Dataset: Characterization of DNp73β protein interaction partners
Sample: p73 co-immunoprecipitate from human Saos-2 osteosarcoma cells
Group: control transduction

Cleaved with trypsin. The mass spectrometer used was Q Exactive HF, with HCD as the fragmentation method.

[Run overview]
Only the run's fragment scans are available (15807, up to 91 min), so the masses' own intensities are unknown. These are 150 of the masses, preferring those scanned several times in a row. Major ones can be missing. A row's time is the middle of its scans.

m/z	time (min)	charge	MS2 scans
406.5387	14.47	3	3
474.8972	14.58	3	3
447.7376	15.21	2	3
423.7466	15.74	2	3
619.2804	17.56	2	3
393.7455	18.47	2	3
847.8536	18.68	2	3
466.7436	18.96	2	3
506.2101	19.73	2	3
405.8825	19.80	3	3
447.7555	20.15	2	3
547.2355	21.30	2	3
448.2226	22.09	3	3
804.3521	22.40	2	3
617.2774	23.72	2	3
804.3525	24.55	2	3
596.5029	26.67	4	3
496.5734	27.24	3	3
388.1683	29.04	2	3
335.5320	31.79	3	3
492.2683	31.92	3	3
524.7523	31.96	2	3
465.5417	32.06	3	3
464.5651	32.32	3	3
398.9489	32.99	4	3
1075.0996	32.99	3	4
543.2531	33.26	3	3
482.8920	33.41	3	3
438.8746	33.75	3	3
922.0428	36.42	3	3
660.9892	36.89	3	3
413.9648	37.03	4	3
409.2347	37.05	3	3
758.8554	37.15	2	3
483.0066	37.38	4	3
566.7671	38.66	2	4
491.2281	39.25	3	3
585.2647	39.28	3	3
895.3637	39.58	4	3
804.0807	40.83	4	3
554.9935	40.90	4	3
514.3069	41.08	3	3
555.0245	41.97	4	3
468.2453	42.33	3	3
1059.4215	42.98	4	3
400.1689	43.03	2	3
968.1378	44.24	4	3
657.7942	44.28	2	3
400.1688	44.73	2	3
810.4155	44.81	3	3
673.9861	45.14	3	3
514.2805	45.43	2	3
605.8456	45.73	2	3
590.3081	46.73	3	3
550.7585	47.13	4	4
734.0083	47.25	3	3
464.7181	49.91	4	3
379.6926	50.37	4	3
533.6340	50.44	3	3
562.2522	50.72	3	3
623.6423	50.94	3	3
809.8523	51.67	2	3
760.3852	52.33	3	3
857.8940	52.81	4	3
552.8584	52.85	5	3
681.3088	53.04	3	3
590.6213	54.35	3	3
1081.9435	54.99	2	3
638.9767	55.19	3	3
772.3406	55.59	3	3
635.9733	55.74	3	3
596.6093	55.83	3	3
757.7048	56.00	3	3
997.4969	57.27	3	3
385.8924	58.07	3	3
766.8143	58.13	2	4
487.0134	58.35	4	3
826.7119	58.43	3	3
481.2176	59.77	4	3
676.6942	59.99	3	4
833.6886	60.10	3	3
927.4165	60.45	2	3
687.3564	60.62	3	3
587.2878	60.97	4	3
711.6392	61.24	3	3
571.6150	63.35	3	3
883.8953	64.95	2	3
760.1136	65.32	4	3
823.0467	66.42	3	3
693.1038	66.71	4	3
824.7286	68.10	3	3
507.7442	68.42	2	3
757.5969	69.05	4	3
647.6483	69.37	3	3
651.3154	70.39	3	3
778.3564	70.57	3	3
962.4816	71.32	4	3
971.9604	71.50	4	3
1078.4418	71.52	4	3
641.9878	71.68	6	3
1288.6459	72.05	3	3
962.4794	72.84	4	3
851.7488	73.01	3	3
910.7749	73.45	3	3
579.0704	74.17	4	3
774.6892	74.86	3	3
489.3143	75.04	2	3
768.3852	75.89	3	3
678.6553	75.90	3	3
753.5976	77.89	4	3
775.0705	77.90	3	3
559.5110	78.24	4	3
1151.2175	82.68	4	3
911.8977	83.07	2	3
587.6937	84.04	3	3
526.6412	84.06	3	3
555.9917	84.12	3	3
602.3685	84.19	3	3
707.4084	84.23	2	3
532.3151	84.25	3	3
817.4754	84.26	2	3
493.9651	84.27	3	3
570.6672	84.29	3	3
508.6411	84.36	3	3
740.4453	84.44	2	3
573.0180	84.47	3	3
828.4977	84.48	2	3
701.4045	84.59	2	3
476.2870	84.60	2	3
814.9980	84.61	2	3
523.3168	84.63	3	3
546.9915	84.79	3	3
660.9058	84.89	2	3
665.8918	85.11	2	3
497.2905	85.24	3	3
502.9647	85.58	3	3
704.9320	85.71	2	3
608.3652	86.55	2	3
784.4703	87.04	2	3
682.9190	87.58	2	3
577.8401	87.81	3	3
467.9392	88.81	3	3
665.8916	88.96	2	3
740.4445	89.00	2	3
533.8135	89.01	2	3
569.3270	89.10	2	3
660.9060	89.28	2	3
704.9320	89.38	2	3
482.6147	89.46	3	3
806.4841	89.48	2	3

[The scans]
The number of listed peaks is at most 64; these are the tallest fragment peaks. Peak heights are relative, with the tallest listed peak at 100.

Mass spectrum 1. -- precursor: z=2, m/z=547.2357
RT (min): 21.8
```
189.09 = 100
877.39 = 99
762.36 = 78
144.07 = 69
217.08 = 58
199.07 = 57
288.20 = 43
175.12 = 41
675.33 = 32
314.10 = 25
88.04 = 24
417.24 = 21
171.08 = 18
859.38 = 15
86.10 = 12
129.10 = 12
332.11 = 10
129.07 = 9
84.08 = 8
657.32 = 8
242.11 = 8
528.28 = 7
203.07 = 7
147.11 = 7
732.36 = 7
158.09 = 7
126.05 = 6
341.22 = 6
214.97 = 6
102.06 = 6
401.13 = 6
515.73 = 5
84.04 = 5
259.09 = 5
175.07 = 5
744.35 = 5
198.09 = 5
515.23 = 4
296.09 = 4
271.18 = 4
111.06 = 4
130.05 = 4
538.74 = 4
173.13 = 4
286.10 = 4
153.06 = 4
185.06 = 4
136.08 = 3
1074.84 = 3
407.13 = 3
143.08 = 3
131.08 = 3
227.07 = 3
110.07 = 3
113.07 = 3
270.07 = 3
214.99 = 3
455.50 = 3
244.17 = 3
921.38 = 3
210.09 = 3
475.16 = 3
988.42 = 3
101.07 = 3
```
Assignment: DTDSEEEIR
Conf.: 0.99
Explained peaks:
- 84.04: imm. E-H2O
- 86.10: imm. L/I
- 88.04: a1
- 102.06: imm. E
- 158.09: y1-NH3
- 175.07: internal DS-CO
- 175.12: y1
- 185.06: internal DS-H2O
- 189.09: a2
- 199.07: b2-H2O
- 203.07: internal DS
- 217.08: b2
- 259.09: internal EE
- 271.18: y2-NH3
- 288.20: y2
- 314.10: b3-H2O
- 332.11: b3
- 401.13: b4-H2O
- 417.24: y3
- 528.28: y4-H2O
- 657.32: y5-H2O
- 675.33: y5
- 744.35: y6-H2O
- 762.36: y6
- 859.38: y7-H2O
- 877.39: y7

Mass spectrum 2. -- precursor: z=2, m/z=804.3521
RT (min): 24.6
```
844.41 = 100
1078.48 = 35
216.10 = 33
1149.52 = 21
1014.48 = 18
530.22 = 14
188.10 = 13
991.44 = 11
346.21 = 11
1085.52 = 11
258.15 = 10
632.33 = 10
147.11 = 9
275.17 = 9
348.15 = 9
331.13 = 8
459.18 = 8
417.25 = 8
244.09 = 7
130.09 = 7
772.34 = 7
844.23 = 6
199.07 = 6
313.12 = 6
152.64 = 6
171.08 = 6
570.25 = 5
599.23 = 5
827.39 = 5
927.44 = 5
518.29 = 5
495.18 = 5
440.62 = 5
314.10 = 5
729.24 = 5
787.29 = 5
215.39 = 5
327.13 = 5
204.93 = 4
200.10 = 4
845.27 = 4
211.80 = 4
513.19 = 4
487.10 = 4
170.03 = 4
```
Assignment: NTDQASM(ox)PDNTAAQK
Conf.: 0.99
Explained peaks:
- 130.09: y1-NH3
- 147.11: y1
- 188.10: a2
- 199.07: b2-NH3
- 200.10: internal QA
- 216.10: b2
- 244.09: internal DQ
- 258.15: y2-NH3
- 275.17: y2
- 313.12: b3-H2O
- 314.10: b3-NH3
- 327.13: internal PDN
- 331.13: b3
- 346.21: y3
- 417.25: y4
- 459.18: b4
- 513.19: b5-NH3
- 518.29: y5
- 530.22: b5
- 632.33: y6
- 827.39: y8-NH3
- 844.41: y8
- 991.44: y9
- 1014.48: y10-CH4SO
- 1078.48: y10
- 1085.52: y11-CH4SO
- 1149.52: y11

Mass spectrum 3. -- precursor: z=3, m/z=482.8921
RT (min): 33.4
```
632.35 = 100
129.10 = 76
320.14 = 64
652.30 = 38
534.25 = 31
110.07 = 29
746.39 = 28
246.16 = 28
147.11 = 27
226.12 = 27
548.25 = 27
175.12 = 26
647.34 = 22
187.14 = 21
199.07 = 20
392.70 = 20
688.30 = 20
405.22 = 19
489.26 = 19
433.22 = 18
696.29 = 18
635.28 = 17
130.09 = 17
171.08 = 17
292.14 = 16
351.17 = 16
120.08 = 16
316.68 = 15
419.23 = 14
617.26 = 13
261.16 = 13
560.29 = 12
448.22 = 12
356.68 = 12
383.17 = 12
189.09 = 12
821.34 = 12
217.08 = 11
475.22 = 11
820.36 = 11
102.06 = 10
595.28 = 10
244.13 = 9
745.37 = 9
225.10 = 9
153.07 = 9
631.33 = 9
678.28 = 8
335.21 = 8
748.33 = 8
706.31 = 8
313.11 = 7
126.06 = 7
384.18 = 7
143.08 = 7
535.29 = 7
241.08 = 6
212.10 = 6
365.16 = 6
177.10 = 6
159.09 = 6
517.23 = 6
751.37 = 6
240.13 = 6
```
Assignment: SHSAPSEVGFSDAR
Conf.: 0.99
Explained peaks:
- 102.06: imm. E
- 110.07: imm. H
- 120.08: imm. F
- 175.12: y1
- 225.10: b2
- 246.16: y2
- 365.16: b4-H2O
- 383.17: b4
- 448.22: y4
- 475.22: y9-H2O^2
- 595.28: y5
- 635.28: y6-NH3
- 652.30: y6
- 678.28: b7-H2O
- 696.29: b7
- 751.37: y7

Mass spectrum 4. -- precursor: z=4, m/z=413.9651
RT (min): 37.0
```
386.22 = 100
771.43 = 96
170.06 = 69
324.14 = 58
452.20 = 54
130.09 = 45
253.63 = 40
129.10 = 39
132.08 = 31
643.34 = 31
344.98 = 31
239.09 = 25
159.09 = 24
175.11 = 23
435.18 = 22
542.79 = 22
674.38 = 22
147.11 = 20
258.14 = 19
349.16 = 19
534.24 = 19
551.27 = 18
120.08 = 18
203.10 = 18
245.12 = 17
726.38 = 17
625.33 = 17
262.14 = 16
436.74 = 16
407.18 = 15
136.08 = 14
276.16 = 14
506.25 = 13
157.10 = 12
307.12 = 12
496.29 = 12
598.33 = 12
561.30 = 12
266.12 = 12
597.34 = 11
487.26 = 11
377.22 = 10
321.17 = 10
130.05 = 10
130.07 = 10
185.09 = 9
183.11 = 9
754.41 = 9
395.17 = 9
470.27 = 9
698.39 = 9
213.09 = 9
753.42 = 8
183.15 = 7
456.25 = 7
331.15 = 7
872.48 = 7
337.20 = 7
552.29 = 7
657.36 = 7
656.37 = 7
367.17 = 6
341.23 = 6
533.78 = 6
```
Assignment: WHQVETTPLREEK
Conf.: 0.99
Explained peaks:
- 129.10: y1-H2O
- 130.09: y1-NH3
- 147.11: y1
- 159.09: imm. W
- 203.10: y3^2
- 258.14: y2-H2O
- 266.12: internal HQ
- 276.16: y2
- 324.14: b2
- 377.22: y6-H2O^2
- 386.22: y6^2
- 435.18: b3-NH3
- 436.74: y7^2
- 452.20: b3
- 487.26: y8^2
- 496.29: internal PLRE
- 534.24: b4-NH3
- 542.79: y9-H2O^2
- 551.27: b4
- 561.30: y4
- 625.33: internal PLREE
- 656.37: y5-H2O
- 657.36: y5-NH3
- 674.38: y5
- 753.42: y6-H2O
- 754.41: y6-NH3
- 771.43: y6
- 872.48: y7

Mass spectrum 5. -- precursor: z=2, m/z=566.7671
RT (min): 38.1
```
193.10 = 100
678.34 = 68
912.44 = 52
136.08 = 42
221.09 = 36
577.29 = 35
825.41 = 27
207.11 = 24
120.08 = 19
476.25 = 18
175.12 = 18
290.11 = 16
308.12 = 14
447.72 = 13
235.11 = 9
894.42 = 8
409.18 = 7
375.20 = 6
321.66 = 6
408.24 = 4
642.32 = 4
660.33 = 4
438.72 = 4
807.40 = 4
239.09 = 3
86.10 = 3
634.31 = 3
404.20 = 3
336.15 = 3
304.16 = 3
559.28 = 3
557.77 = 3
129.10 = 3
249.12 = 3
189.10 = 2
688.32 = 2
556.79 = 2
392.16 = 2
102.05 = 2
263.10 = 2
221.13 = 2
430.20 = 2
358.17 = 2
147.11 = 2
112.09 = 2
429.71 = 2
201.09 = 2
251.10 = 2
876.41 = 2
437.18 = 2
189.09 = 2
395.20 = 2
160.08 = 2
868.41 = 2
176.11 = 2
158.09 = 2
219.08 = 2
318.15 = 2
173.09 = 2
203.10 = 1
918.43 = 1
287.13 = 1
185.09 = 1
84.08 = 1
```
Assignment: GYSFTTTAER
Conf.: 0.99
Explained peaks:
- 102.05: imm. E
- 112.09: imm. R-NH3
- 120.08: imm. F
- 136.08: imm. Y
- 158.09: y1-NH3
- 173.09: internal TA
- 175.12: y1
- 185.09: internal TT-H2O
- 193.10: a2
- 201.09: internal AE
- 203.10: internal TT
- 207.11: internal SF-CO
- 221.09: b2
- 221.13: internal FT-CO
- 235.11: internal SF
- 249.12: internal FT
- 251.10: internal YS
- 287.13: y2-NH3
- 290.11: b3-H2O
- 304.16: y2
- 308.12: b3
- 318.15: internal SFT-H2O
- 336.15: internal SFT
- 358.17: y3-NH3
- 404.20: y7-H2O^2
- 437.18: b4-H2O
- 447.72: y8-H2O^2
- 476.25: y4
- 559.28: y5-H2O
- 577.29: y5
- 660.33: y6-H2O
- 678.34: y6
- 807.40: y7-H2O
- 825.41: y7
- 894.42: y8-H2O
- 912.44: y8

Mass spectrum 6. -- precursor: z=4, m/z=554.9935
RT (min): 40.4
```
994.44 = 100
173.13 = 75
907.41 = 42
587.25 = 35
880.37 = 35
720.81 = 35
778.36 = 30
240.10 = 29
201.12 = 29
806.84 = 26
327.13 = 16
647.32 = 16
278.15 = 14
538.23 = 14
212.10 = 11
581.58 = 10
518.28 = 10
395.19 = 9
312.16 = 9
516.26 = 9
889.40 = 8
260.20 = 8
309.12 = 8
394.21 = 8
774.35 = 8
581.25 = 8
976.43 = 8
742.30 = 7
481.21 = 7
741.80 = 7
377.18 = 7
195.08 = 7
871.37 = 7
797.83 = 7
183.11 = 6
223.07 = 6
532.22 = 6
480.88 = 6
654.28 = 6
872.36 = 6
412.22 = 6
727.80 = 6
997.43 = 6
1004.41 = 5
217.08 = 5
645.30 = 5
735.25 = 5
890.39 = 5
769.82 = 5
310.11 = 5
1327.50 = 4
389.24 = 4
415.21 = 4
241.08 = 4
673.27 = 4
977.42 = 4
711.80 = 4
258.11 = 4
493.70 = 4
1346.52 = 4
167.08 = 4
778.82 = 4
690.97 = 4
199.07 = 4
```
Assignment: EQSIFGDHRDEEEETHMK
Conf.: 0.99
Explained peaks:
- 240.10: b2-H2O
- 241.08: b2-NH3
- 258.11: b2
- 278.15: y2
- 327.13: b3-H2O
- 415.21: y3
- 480.88: y11^3
- 481.21: y11^3 M+1
- 516.26: y4
- 538.23: y13^3
- 587.25: y14^3
- 645.30: y5
- 711.80: y11-H2O^2
- 720.81: y11^2
- 769.82: y12-NH3^2
- 774.35: y6
- 797.83: y13-H2O^2
- 806.84: y13^2
- 871.37: y14-H2O^2
- 880.37: y14^2
Looks chimeric with: ISEMEEELK, 2+, precursor 554.27. Ions: b2 201.12, y2 260.20, y3 389.24, y4 518.28, y5 647.32, y6 778.36, y7 907.41, y8 994.44

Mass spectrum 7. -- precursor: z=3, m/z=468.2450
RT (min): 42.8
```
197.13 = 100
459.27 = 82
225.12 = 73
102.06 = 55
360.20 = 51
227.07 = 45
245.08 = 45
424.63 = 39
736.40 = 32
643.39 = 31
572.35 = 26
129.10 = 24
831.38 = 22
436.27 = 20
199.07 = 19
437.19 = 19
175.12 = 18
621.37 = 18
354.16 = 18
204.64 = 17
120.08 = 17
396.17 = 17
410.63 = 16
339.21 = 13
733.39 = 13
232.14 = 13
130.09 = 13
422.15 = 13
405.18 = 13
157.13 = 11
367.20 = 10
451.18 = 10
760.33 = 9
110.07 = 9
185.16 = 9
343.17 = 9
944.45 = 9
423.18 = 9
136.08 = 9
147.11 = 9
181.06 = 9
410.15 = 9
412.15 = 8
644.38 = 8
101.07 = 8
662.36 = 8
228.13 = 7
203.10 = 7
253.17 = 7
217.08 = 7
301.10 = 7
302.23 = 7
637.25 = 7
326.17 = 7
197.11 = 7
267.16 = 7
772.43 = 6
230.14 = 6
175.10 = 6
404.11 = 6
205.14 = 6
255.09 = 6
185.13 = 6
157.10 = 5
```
Assignment: LRS(ph)PPEALVQGR
Conf.: 0.98
Explained peaks:
- 101.07: imm. Q
- 102.06: imm. E
- 175.12: y1
- 230.14: y4^2
- 232.14: y2
- 253.17: b2-NH3
- 267.16: b5-H3PO4^2
- 339.21: b3-H3PO4
- 343.17: y3-NH3
- 360.20: y3
- 367.20: b7-H3PO4^2
- 436.27: b4-H3PO4
- 437.19: b3
- 459.27: y4
- 572.35: y5
- 643.39: y6
- 662.36: b6-H3PO4
- 733.39: b7-H3PO4
- 760.33: b6
- 772.43: y7
- 831.38: b7
- 944.45: b8

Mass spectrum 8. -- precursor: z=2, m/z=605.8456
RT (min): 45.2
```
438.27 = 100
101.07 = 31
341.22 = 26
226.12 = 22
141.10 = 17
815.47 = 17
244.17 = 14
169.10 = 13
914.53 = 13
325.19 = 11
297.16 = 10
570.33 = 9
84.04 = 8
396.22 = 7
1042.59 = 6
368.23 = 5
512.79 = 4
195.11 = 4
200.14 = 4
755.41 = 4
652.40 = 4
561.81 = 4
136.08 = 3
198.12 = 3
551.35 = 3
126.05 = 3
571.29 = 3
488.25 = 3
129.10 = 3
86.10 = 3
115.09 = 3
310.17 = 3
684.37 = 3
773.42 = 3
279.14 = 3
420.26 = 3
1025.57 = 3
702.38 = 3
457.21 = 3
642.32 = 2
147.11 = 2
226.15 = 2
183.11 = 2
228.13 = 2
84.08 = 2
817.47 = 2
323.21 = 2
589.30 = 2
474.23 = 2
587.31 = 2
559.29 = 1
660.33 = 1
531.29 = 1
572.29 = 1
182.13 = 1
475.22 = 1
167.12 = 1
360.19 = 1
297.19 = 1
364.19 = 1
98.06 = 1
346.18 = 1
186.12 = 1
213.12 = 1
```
Assignment: APQVYTIPPPK
Conf.: 0.99
Explained peaks:
- 84.04: imm. Q-NH3
- 84.08: imm. K-NH3
- 86.10: imm. L/I
- 101.07: imm. Q
- 129.10: y1-H2O
- 136.08: imm. Y
- 141.10: a2
- 147.11: y1
- 167.12: internal PP-CO
- 169.10: b2
- 195.11: internal PP
- 198.12: internal PQ-CO
- 200.14: internal QV-CO
- 226.12: internal PQ
- 226.15: y2-H2O
- 228.13: internal QV
- 244.17: y2
- 279.14: b3-H2O
- 297.16: b3
- 323.21: y3-H2O
- 325.19: internal PQV
- 341.22: y3
- 346.18: internal VYT-H2O
- 364.19: internal VYT
- 368.23: a4
- 396.22: b4
- 420.26: y4-H2O
- 438.27: y4
- 488.25: internal PQVY
- 512.79: y9-H2O^2
- 531.29: a5
- 551.35: y5
- 559.29: b5
- 561.81: y10-NH3^2
- 570.33: y10^2
- 589.30: internal PQVYT
- 642.32: b6-H2O
- 652.40: y6
- 660.33: b6
- 702.38: internal PQVYTI
- 755.41: b7-H2O
- 773.42: b7
- 815.47: y7
- 914.53: y8
- 1025.57: y9-NH3
- 1042.59: y9

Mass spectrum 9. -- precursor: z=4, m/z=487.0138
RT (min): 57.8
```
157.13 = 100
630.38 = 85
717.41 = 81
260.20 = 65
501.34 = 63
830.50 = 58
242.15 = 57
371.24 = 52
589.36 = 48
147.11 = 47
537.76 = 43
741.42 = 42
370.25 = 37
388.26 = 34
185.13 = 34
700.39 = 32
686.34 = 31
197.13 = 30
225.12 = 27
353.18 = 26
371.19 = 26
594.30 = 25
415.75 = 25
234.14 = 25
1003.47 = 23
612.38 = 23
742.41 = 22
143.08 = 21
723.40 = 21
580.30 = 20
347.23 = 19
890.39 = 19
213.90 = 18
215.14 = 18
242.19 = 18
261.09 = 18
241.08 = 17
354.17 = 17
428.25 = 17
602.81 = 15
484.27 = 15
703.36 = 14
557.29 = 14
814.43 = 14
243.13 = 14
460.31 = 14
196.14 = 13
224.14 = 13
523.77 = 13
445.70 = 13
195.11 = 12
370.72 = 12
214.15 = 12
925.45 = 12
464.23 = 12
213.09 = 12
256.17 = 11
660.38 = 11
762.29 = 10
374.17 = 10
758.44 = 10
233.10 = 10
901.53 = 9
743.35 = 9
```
Assignment: ALKDEEKMELQEIQLK
Conf.: 0.99
Explained peaks:
- 147.11: y1
- 157.13: a2
- 185.13: b2
- 214.15: internal LQ-CO
- 215.14: internal EL-CO
- 225.12: internal EL-H2O
- 233.10: internal ME-CO
- 242.15: internal LQ
- 242.19: y2-H2O
- 243.13: internal EL
- 260.20: y2
- 261.09: internal ME
- 353.18: internal ELQ-H2O
- 370.25: y3-H2O
- 370.72: y6-H2O^2
- 371.19: internal ELQ
- 374.17: internal MEL
- 388.26: y3
- 428.25: b4
- 464.23: b8-H2O^2
- 484.27: internal LQEI
- 501.34: y4
- 537.76: b9^2
- 557.29: b5
- 594.30: b10^2
- 612.38: y5-H2O
- 630.38: y5
- 686.34: b6
- 741.42: y6-NH3
- 758.44: y6
- 814.43: b7

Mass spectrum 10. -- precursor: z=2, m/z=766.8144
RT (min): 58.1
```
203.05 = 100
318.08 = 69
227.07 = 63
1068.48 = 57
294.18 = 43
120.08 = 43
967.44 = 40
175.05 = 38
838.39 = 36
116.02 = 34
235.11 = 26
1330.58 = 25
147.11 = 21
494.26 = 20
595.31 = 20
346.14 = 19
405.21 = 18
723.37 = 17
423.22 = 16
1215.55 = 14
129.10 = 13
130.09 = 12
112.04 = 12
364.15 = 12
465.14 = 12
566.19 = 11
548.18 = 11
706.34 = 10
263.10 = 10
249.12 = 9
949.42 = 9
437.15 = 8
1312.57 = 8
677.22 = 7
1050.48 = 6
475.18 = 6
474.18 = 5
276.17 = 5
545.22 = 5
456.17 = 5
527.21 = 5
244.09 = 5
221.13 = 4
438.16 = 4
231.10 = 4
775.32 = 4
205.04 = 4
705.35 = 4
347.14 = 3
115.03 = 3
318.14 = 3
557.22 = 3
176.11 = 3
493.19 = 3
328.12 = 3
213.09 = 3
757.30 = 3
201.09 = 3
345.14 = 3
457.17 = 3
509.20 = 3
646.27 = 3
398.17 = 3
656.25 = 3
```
Assignment: (ac)-C(cam)DFTEDQTAEFK
Conf.: 0.99
Explained peaks:
- 120.08: imm. F
- 129.10: y1-H2O
- 130.09: y1-NH3
- 147.11: y1
- 175.05: a1
- 201.09: internal AE
- 203.05: b1
- 213.09: internal TE-H2O
- 221.13: internal FT-CO
- 231.10: internal TE
- 235.11: internal DF-CO
- 244.09: internal DQ
- 249.12: internal FT
- 263.10: internal DF
- 276.17: y2-H2O
- 294.18: y2
- 318.08: b2
- 345.14: internal DQT
- 346.14: internal DFT-H2O
- 364.15: internal DFT
- 405.21: y3-H2O
- 423.22: y3
- 437.15: a3
- 465.14: b3
- 474.18: internal TEDQ
- 493.19: internal DFTE
- 494.26: y4
- 548.18: b4-H2O
- 566.19: b4
- 595.31: y5
- 677.22: b5-H2O
- 705.35: y6-H2O
- 706.34: y6-NH3
- 723.37: y6
- 838.39: y7
- 949.42: y8-H2O
- 967.44: y8
- 1050.48: y9-H2O
- 1068.48: y9
- 1215.55: y10
- 1312.57: y11-H2O
- 1330.58: y11

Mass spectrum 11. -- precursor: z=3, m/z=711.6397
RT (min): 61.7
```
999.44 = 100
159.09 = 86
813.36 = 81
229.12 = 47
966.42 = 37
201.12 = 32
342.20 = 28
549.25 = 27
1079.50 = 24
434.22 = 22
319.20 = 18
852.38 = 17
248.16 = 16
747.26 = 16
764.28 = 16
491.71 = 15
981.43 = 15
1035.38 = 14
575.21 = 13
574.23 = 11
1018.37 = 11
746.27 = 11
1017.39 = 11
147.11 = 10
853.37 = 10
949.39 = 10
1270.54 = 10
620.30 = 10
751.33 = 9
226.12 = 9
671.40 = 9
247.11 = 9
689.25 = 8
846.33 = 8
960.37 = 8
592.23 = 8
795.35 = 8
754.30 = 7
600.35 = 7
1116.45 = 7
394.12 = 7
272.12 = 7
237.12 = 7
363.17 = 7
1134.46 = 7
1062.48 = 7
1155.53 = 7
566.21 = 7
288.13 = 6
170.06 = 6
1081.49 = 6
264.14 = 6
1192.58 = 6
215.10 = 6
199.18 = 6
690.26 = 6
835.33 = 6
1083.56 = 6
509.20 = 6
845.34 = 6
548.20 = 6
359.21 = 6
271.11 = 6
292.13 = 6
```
Assignment: QYANDN(deam)GVDGVWTYDDATK
Conf.: 0.95
Explained peaks:
- 147.11: y1
- 159.09: imm. W
- 215.10: internal VD
- 248.16: y2
- 264.14: a2
- 272.12: internal N(deam)GV
- 288.13: internal WT
- 292.13: b2
- 319.20: y3
- 363.17: b3
- 394.12: internal YDD
- 434.22: y4
- 491.71: y8-NH3^2
- 549.25: y5
- 574.23: b5-H2O
- 575.21: b5-NH3
- 592.23: b5
- 689.25: b6-H2O
- 746.27: b7-H2O
- 747.26: b7-NH3
- 764.28: b7
- 795.35: y7-H2O
- 813.36: y7
- 845.34: b8-H2O
- 846.33: b8-NH3
- 960.37: b9-H2O
- 981.43: y8-H2O
- 999.44: y8
- 1017.39: b10-H2O
- 1018.37: b10-NH3
- 1081.49: y9-NH3
- 1116.45: b11-H2O
- 1134.46: b11
- 1155.53: y10
- 1270.54: y11

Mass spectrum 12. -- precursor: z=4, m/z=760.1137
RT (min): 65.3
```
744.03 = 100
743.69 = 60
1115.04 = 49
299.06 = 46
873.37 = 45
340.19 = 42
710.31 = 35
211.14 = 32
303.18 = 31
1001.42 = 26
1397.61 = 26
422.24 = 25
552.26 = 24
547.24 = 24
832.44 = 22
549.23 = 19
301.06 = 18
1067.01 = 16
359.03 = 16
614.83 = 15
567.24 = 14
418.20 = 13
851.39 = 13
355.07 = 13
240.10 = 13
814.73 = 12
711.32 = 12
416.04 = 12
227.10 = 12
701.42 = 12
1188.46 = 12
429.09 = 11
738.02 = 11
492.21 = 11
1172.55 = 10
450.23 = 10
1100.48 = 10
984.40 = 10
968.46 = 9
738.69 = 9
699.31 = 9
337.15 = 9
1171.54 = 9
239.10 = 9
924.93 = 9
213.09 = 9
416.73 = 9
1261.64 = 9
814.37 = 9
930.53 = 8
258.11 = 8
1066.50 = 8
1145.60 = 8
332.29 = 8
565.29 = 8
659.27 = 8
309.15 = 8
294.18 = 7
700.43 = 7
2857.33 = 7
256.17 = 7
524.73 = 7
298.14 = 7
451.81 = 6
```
Assignment: EGAPIEPDPPVSHWKPEAVQYYEDGAR
Conf.: 0.99
Explained peaks:
- 240.10: b3-H2O
- 258.11: b3
- 294.18: internal PPV
- 298.14: internal PEA
- 303.18: y3
- 337.15: b4-H2O
- 340.19: internal PIE
- 418.20: y4
- 450.23: b5-H2O
- 492.21: y8-H2O^2
- 547.24: y5
- 552.26: internal PIEPD
- 699.31: y12^2
- 710.31: y6
- 743.69: y19^3
- 744.03: y19^3 M+1
- 873.37: y7
- 924.93: y15^2
- 968.46: y16^2
- 984.40: y8-NH3
- 1001.42: y8
- 1066.50: y18^2
- 1067.01: y18^2 M+1
- 1100.48: y9
- 1115.04: y19^2
- 1171.54: y10
- 1172.55: y20^2
- 1397.61: y12

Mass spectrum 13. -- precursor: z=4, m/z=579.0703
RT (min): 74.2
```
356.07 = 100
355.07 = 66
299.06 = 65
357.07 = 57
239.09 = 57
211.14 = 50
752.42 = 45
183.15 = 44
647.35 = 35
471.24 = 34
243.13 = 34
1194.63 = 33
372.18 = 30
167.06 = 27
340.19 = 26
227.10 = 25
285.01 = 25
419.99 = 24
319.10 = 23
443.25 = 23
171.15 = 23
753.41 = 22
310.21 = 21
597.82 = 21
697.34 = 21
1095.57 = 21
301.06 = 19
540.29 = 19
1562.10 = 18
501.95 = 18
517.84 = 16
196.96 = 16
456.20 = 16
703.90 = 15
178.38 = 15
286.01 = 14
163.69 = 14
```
Assignment: IEEVPELPLVVEDKVEGYKK
Conf.: 0.90
Explained peaks:
- 243.13: b2
- 310.21: internal PLV
- 340.19: internal PEL
- 372.18: b3
- 443.25: a4
- 471.24: b4
- 501.95: y13^3
- 597.82: y10^2
- 647.35: y11^2
- 697.34: b6
- 703.90: y12^2
- 752.42: y13^2
- 1095.57: y9
- 1194.63: y10

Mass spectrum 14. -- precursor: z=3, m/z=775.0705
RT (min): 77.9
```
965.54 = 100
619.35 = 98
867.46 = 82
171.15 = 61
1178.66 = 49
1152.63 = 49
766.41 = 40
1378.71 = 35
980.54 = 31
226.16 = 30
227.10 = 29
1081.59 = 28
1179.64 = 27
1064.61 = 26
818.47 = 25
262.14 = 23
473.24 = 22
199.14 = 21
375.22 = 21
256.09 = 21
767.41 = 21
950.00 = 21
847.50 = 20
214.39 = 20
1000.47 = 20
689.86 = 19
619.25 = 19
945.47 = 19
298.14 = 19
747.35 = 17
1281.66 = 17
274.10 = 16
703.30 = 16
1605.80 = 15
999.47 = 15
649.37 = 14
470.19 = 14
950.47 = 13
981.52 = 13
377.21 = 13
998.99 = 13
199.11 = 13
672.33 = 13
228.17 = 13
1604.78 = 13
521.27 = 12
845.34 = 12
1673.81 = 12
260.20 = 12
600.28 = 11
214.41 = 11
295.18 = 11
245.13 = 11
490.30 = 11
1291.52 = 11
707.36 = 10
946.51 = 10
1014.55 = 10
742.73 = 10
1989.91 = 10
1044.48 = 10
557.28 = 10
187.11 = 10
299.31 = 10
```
Assignment: VVKPKS(ph)PEPEATLTFPFLDK
Conf.: 0.95
Explained peaks:
- 171.15: a2
- 199.11: internal PE-CO
- 199.14: b2
- 226.16: internal KP
- 227.10: internal PE
- 228.17: internal VK
- 245.13: internal FP
- 262.14: y2
- 298.14: internal PEA
- 375.22: y3
- 473.24: b8^2
- 619.25: internal PKS(ph)PE
- 619.35: y5
- 672.33: b12^2
- 689.86: y12^2
- 766.41: y6
- 847.50: b8-H3PO4
- 867.46: y7
- 945.47: b8
- 950.00: y17-H3PO4^2
- 950.47: y16^2
- 980.54: y8
- 998.99: y17^2
- 1081.59: y9
- 1152.63: y10
- 1281.66: y11
- 1378.71: y12

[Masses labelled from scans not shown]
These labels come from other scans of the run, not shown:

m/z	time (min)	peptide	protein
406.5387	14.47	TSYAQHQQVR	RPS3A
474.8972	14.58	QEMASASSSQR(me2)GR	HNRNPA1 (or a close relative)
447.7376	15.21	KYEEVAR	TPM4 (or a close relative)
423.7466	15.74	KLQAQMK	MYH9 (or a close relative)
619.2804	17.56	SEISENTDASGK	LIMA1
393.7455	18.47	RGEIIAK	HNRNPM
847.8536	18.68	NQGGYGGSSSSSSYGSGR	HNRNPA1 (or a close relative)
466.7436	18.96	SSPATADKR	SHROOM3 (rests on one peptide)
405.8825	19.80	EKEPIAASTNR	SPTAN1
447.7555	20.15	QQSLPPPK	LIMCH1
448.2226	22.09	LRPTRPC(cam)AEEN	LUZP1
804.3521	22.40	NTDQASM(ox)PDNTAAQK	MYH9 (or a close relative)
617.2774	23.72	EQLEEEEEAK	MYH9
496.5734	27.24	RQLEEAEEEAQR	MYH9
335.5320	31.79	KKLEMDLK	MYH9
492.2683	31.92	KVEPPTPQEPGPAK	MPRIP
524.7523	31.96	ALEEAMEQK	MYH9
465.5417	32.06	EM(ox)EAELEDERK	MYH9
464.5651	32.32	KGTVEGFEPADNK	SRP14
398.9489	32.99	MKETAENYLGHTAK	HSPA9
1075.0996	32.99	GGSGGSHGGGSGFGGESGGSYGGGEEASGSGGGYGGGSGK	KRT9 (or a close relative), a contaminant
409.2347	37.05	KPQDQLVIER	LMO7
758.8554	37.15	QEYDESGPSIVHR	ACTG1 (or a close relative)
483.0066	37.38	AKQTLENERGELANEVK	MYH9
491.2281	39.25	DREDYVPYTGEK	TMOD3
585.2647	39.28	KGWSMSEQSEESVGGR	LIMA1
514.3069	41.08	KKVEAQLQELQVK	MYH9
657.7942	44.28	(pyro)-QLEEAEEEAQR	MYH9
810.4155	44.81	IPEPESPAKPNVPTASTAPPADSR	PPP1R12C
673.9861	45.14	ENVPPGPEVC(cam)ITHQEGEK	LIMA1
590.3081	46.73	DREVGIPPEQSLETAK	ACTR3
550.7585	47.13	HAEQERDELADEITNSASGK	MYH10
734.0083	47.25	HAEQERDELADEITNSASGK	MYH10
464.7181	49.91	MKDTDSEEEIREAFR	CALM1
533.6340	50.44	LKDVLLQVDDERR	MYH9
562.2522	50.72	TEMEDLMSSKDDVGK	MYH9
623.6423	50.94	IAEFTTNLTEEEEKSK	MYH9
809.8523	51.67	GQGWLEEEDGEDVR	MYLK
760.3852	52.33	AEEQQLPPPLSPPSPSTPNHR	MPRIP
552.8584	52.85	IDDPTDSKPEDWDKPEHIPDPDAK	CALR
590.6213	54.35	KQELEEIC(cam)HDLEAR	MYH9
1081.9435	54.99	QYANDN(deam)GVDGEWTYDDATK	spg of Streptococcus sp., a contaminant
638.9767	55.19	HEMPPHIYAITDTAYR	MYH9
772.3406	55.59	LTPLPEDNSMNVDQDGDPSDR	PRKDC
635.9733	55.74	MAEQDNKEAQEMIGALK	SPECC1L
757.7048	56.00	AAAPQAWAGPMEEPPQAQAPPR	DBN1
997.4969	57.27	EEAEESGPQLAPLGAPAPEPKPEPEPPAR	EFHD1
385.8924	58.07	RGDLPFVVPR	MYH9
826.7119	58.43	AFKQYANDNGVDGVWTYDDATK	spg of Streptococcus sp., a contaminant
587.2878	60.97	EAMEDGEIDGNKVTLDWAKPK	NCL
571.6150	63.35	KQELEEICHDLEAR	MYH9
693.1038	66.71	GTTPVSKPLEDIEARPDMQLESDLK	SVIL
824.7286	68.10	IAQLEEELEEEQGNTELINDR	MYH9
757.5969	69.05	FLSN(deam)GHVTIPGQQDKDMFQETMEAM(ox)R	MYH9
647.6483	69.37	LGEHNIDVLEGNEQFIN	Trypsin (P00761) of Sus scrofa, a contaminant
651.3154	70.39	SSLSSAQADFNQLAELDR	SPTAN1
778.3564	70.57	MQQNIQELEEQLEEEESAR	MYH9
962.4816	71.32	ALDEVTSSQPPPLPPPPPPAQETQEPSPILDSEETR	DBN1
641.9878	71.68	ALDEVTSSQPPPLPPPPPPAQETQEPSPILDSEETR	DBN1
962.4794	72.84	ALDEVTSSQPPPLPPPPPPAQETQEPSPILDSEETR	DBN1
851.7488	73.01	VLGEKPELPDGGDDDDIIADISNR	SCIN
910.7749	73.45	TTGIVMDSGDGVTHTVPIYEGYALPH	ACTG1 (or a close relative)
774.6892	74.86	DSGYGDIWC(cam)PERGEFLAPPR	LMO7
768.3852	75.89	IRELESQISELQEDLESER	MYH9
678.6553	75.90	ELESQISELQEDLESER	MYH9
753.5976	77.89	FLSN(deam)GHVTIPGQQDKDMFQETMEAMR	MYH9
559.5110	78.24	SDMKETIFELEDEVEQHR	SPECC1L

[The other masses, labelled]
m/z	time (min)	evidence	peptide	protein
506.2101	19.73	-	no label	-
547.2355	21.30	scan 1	DTDSEEEIR	CALM1
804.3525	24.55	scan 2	NTDQASM(ox)PDNTAAQK	MYH9 (or a close relative)
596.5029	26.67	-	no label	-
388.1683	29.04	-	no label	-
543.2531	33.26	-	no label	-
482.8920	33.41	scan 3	SHSAPSEVGFSDAR	LUZP1
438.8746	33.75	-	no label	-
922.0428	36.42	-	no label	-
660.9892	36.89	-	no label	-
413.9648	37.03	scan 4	WHQVETTPLREEK	MPRIP
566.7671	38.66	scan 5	GYSFTTTAER	ACTG1 (or a close relative)
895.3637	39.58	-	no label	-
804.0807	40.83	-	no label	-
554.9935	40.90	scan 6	EQSIFGDHRDEEEETHMK	DBN1
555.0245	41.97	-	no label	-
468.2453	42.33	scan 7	LRS(ph)PPEALVQGR	LIMA1
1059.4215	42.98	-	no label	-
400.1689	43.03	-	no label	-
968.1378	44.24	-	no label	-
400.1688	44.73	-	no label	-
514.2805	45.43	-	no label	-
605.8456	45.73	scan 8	APQVYTIPPPK	-
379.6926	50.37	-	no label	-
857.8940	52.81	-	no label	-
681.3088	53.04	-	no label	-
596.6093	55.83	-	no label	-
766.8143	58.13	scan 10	(ac)-C(cam)DFTEDQTAEFK	MYL6
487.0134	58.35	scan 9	ALKDEEKMELQEIQLK	TPM3 (or a close relative)
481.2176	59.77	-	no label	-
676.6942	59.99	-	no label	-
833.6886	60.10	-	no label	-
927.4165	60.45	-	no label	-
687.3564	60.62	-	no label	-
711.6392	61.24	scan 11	QYANDN(deam)GVDGVWTYDDATK	spg of Streptococcus sp., a contaminant
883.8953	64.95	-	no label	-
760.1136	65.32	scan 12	EGAPIEPDPPVSHWKPEAVQYYEDGAR	PGAM5
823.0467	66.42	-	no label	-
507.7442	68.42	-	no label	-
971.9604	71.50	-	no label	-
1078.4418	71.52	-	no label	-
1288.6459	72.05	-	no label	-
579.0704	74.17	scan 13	IEEVPELPLVVEDKVEGYKK	RPL4
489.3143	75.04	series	likely an ethoxylated polymer, one of a series with steps of C2H4O	-
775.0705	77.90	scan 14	VVKPKS(ph)PEPEATLTFPFLDK	LIMCH1
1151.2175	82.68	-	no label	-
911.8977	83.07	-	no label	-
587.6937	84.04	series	likely an ethoxylated polymer, one of a series with steps of C2H4O	-
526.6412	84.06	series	likely an ethoxylated polymer, one of a series with steps of C2H4O	-
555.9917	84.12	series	likely an ethoxylated polymer, one of a series with steps of C2H4O	-
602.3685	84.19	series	likely an ethoxylated polymer, one of a series with steps of C2H4O	-
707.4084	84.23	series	likely an ethoxylated polymer, one of a series with steps of C2H4O	-
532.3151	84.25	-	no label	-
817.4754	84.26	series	likely an ethoxylated polymer, one of a series with steps of C2H4O	-
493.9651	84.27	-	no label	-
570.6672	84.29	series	likely an ethoxylated polymer, one of a series with steps of C2H4O	-
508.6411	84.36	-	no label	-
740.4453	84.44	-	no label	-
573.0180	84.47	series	likely an ethoxylated polymer, one of a series with steps of C2H4O	-
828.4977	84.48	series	likely an ethoxylated polymer, one of a series with steps of C2H4O	-
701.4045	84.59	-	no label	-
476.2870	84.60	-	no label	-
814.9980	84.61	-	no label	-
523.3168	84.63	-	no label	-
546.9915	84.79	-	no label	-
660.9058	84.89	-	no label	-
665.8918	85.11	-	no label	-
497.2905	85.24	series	likely an ethoxylated polymer, one of a series with steps of C2H4O	-
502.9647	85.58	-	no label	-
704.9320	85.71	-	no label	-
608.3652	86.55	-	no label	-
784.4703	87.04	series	likely an ethoxylated polymer, one of a series with steps of C2H4O	-
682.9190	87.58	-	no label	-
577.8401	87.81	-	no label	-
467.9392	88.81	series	likely an ethoxylated polymer, one of a series with steps of C2H4O	-
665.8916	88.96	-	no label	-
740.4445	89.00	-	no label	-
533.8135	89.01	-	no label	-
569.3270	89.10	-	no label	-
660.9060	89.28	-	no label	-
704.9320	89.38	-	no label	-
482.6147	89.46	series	likely an ethoxylated polymer, one of a series with steps of C2H4O	-
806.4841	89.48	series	likely an ethoxylated polymer, one of a series with steps of C2H4O	-

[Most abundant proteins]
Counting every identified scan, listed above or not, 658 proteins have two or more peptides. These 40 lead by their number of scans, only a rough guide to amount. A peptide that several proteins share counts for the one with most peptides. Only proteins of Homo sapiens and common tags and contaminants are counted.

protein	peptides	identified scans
Myosin-9 (MYH9, P35579)	212	771
Actin, cytoplasmic 2 (ACTG1, P63261)	53	208
Myosin-10 (MYH10, P35580)	108	192
Spectrin alpha chain, non-erythrocytic 1 (SPTAN1, Q13813)	105	158
Spectrin beta chain, non-erythrocytic 1 (SPTBN1, Q01082)	82	126
Drebrin (DBN1, Q16643)	35	114
LIM domain and actin-binding protein 1 (LIMA1, Q9UHB6)	49	112
Leucine zipper protein 1 (LUZP1, Q86V48)	67	109
LIM domain only protein 7 (LMO7, Q8WWI1)	67	100
Protein phosphatase 1 regulatory subunit 12A (PPP1R12A, O14974)	53	92
Myosin phosphatase Rho-interacting protein (MPRIP, Q6WCQ1)	45	85
LIM and calponin homology domains-containing protein 1 (LIMCH1, Q9UPQ0)	46	74
Immunoglobulin G-binding protein G (spg, P06654, Streptococcus sp.), a common contaminant	18	74
Ankycorbin (RAI14, Q9P0K7)	43	73
Cytospin-A (SPECC1L, Q69YQ0)	47	71
Myosin light chain kinase, smooth muscle (MYLK, Q15746)	43	71
Filamin-A (FLNA, P21333)	53	67
Supervillin (SVIL, O95425)	44	64
Tropomyosin alpha-4 chain (TPM4, P67936)	29	56
Heterogeneous nuclear ribonucleoprotein U-like protein 1 (HNRNPUL1, Q9BUJ2)	25	55
Alkaline phosphatase, tissue-nonspecific isozyme (ALPL, P05186)	21	54
Keratin, type II cytoskeletal 1 (KRT1, P04264), a common contaminant	33	51
PALM2-AKAP2 fusion protein (PALM2AKAP2, Q9Y2D5)	30	50
Stress-70 protein, mitochondrial (HSPA9, P38646)	27	48
Keratin, type I cytoskeletal 10 (KRT10, P13645), a common contaminant	25	41
Trypsin (P00761, Sus scrofa), a common contaminant	16	41
Unconventional myosin-VI (MYO6, Q9UM54)	30	40
Heat shock cognate 71 kDa protein (HSPA8, P11142)	28	40
Tropomyosin alpha-1 chain (TPM1, P09493)	26	40
Gelsolin (GSN, P06396)	24	40
Tubulin beta chain (TUBB, P07437)	19	40
Myosin light polypeptide 6 (MYL6, P60660)	15	40
DNA-dependent protein kinase catalytic subunit (PRKDC, P78527)	31	39
Endoplasmic reticulum chaperone BiP (HSPA5, P11021)	23	38
Unconventional myosin-Va (MYO5A, Q9Y4I1)	33	37
Protein phosphatase 1 regulatory subunit 12B (PPP1R12B, O60237)	28	35
Isoform 2 of Tropomyosin alpha-3 chain (TPM3, P06753-2)	19	35
Plectin (PLEC, Q15149)	34	34
Unconventional myosin-Ib (MYO1B, O43795)	21	31
Myosin regulatory light chain 12A (MYL12A, P19105) (or a close relative)	12	31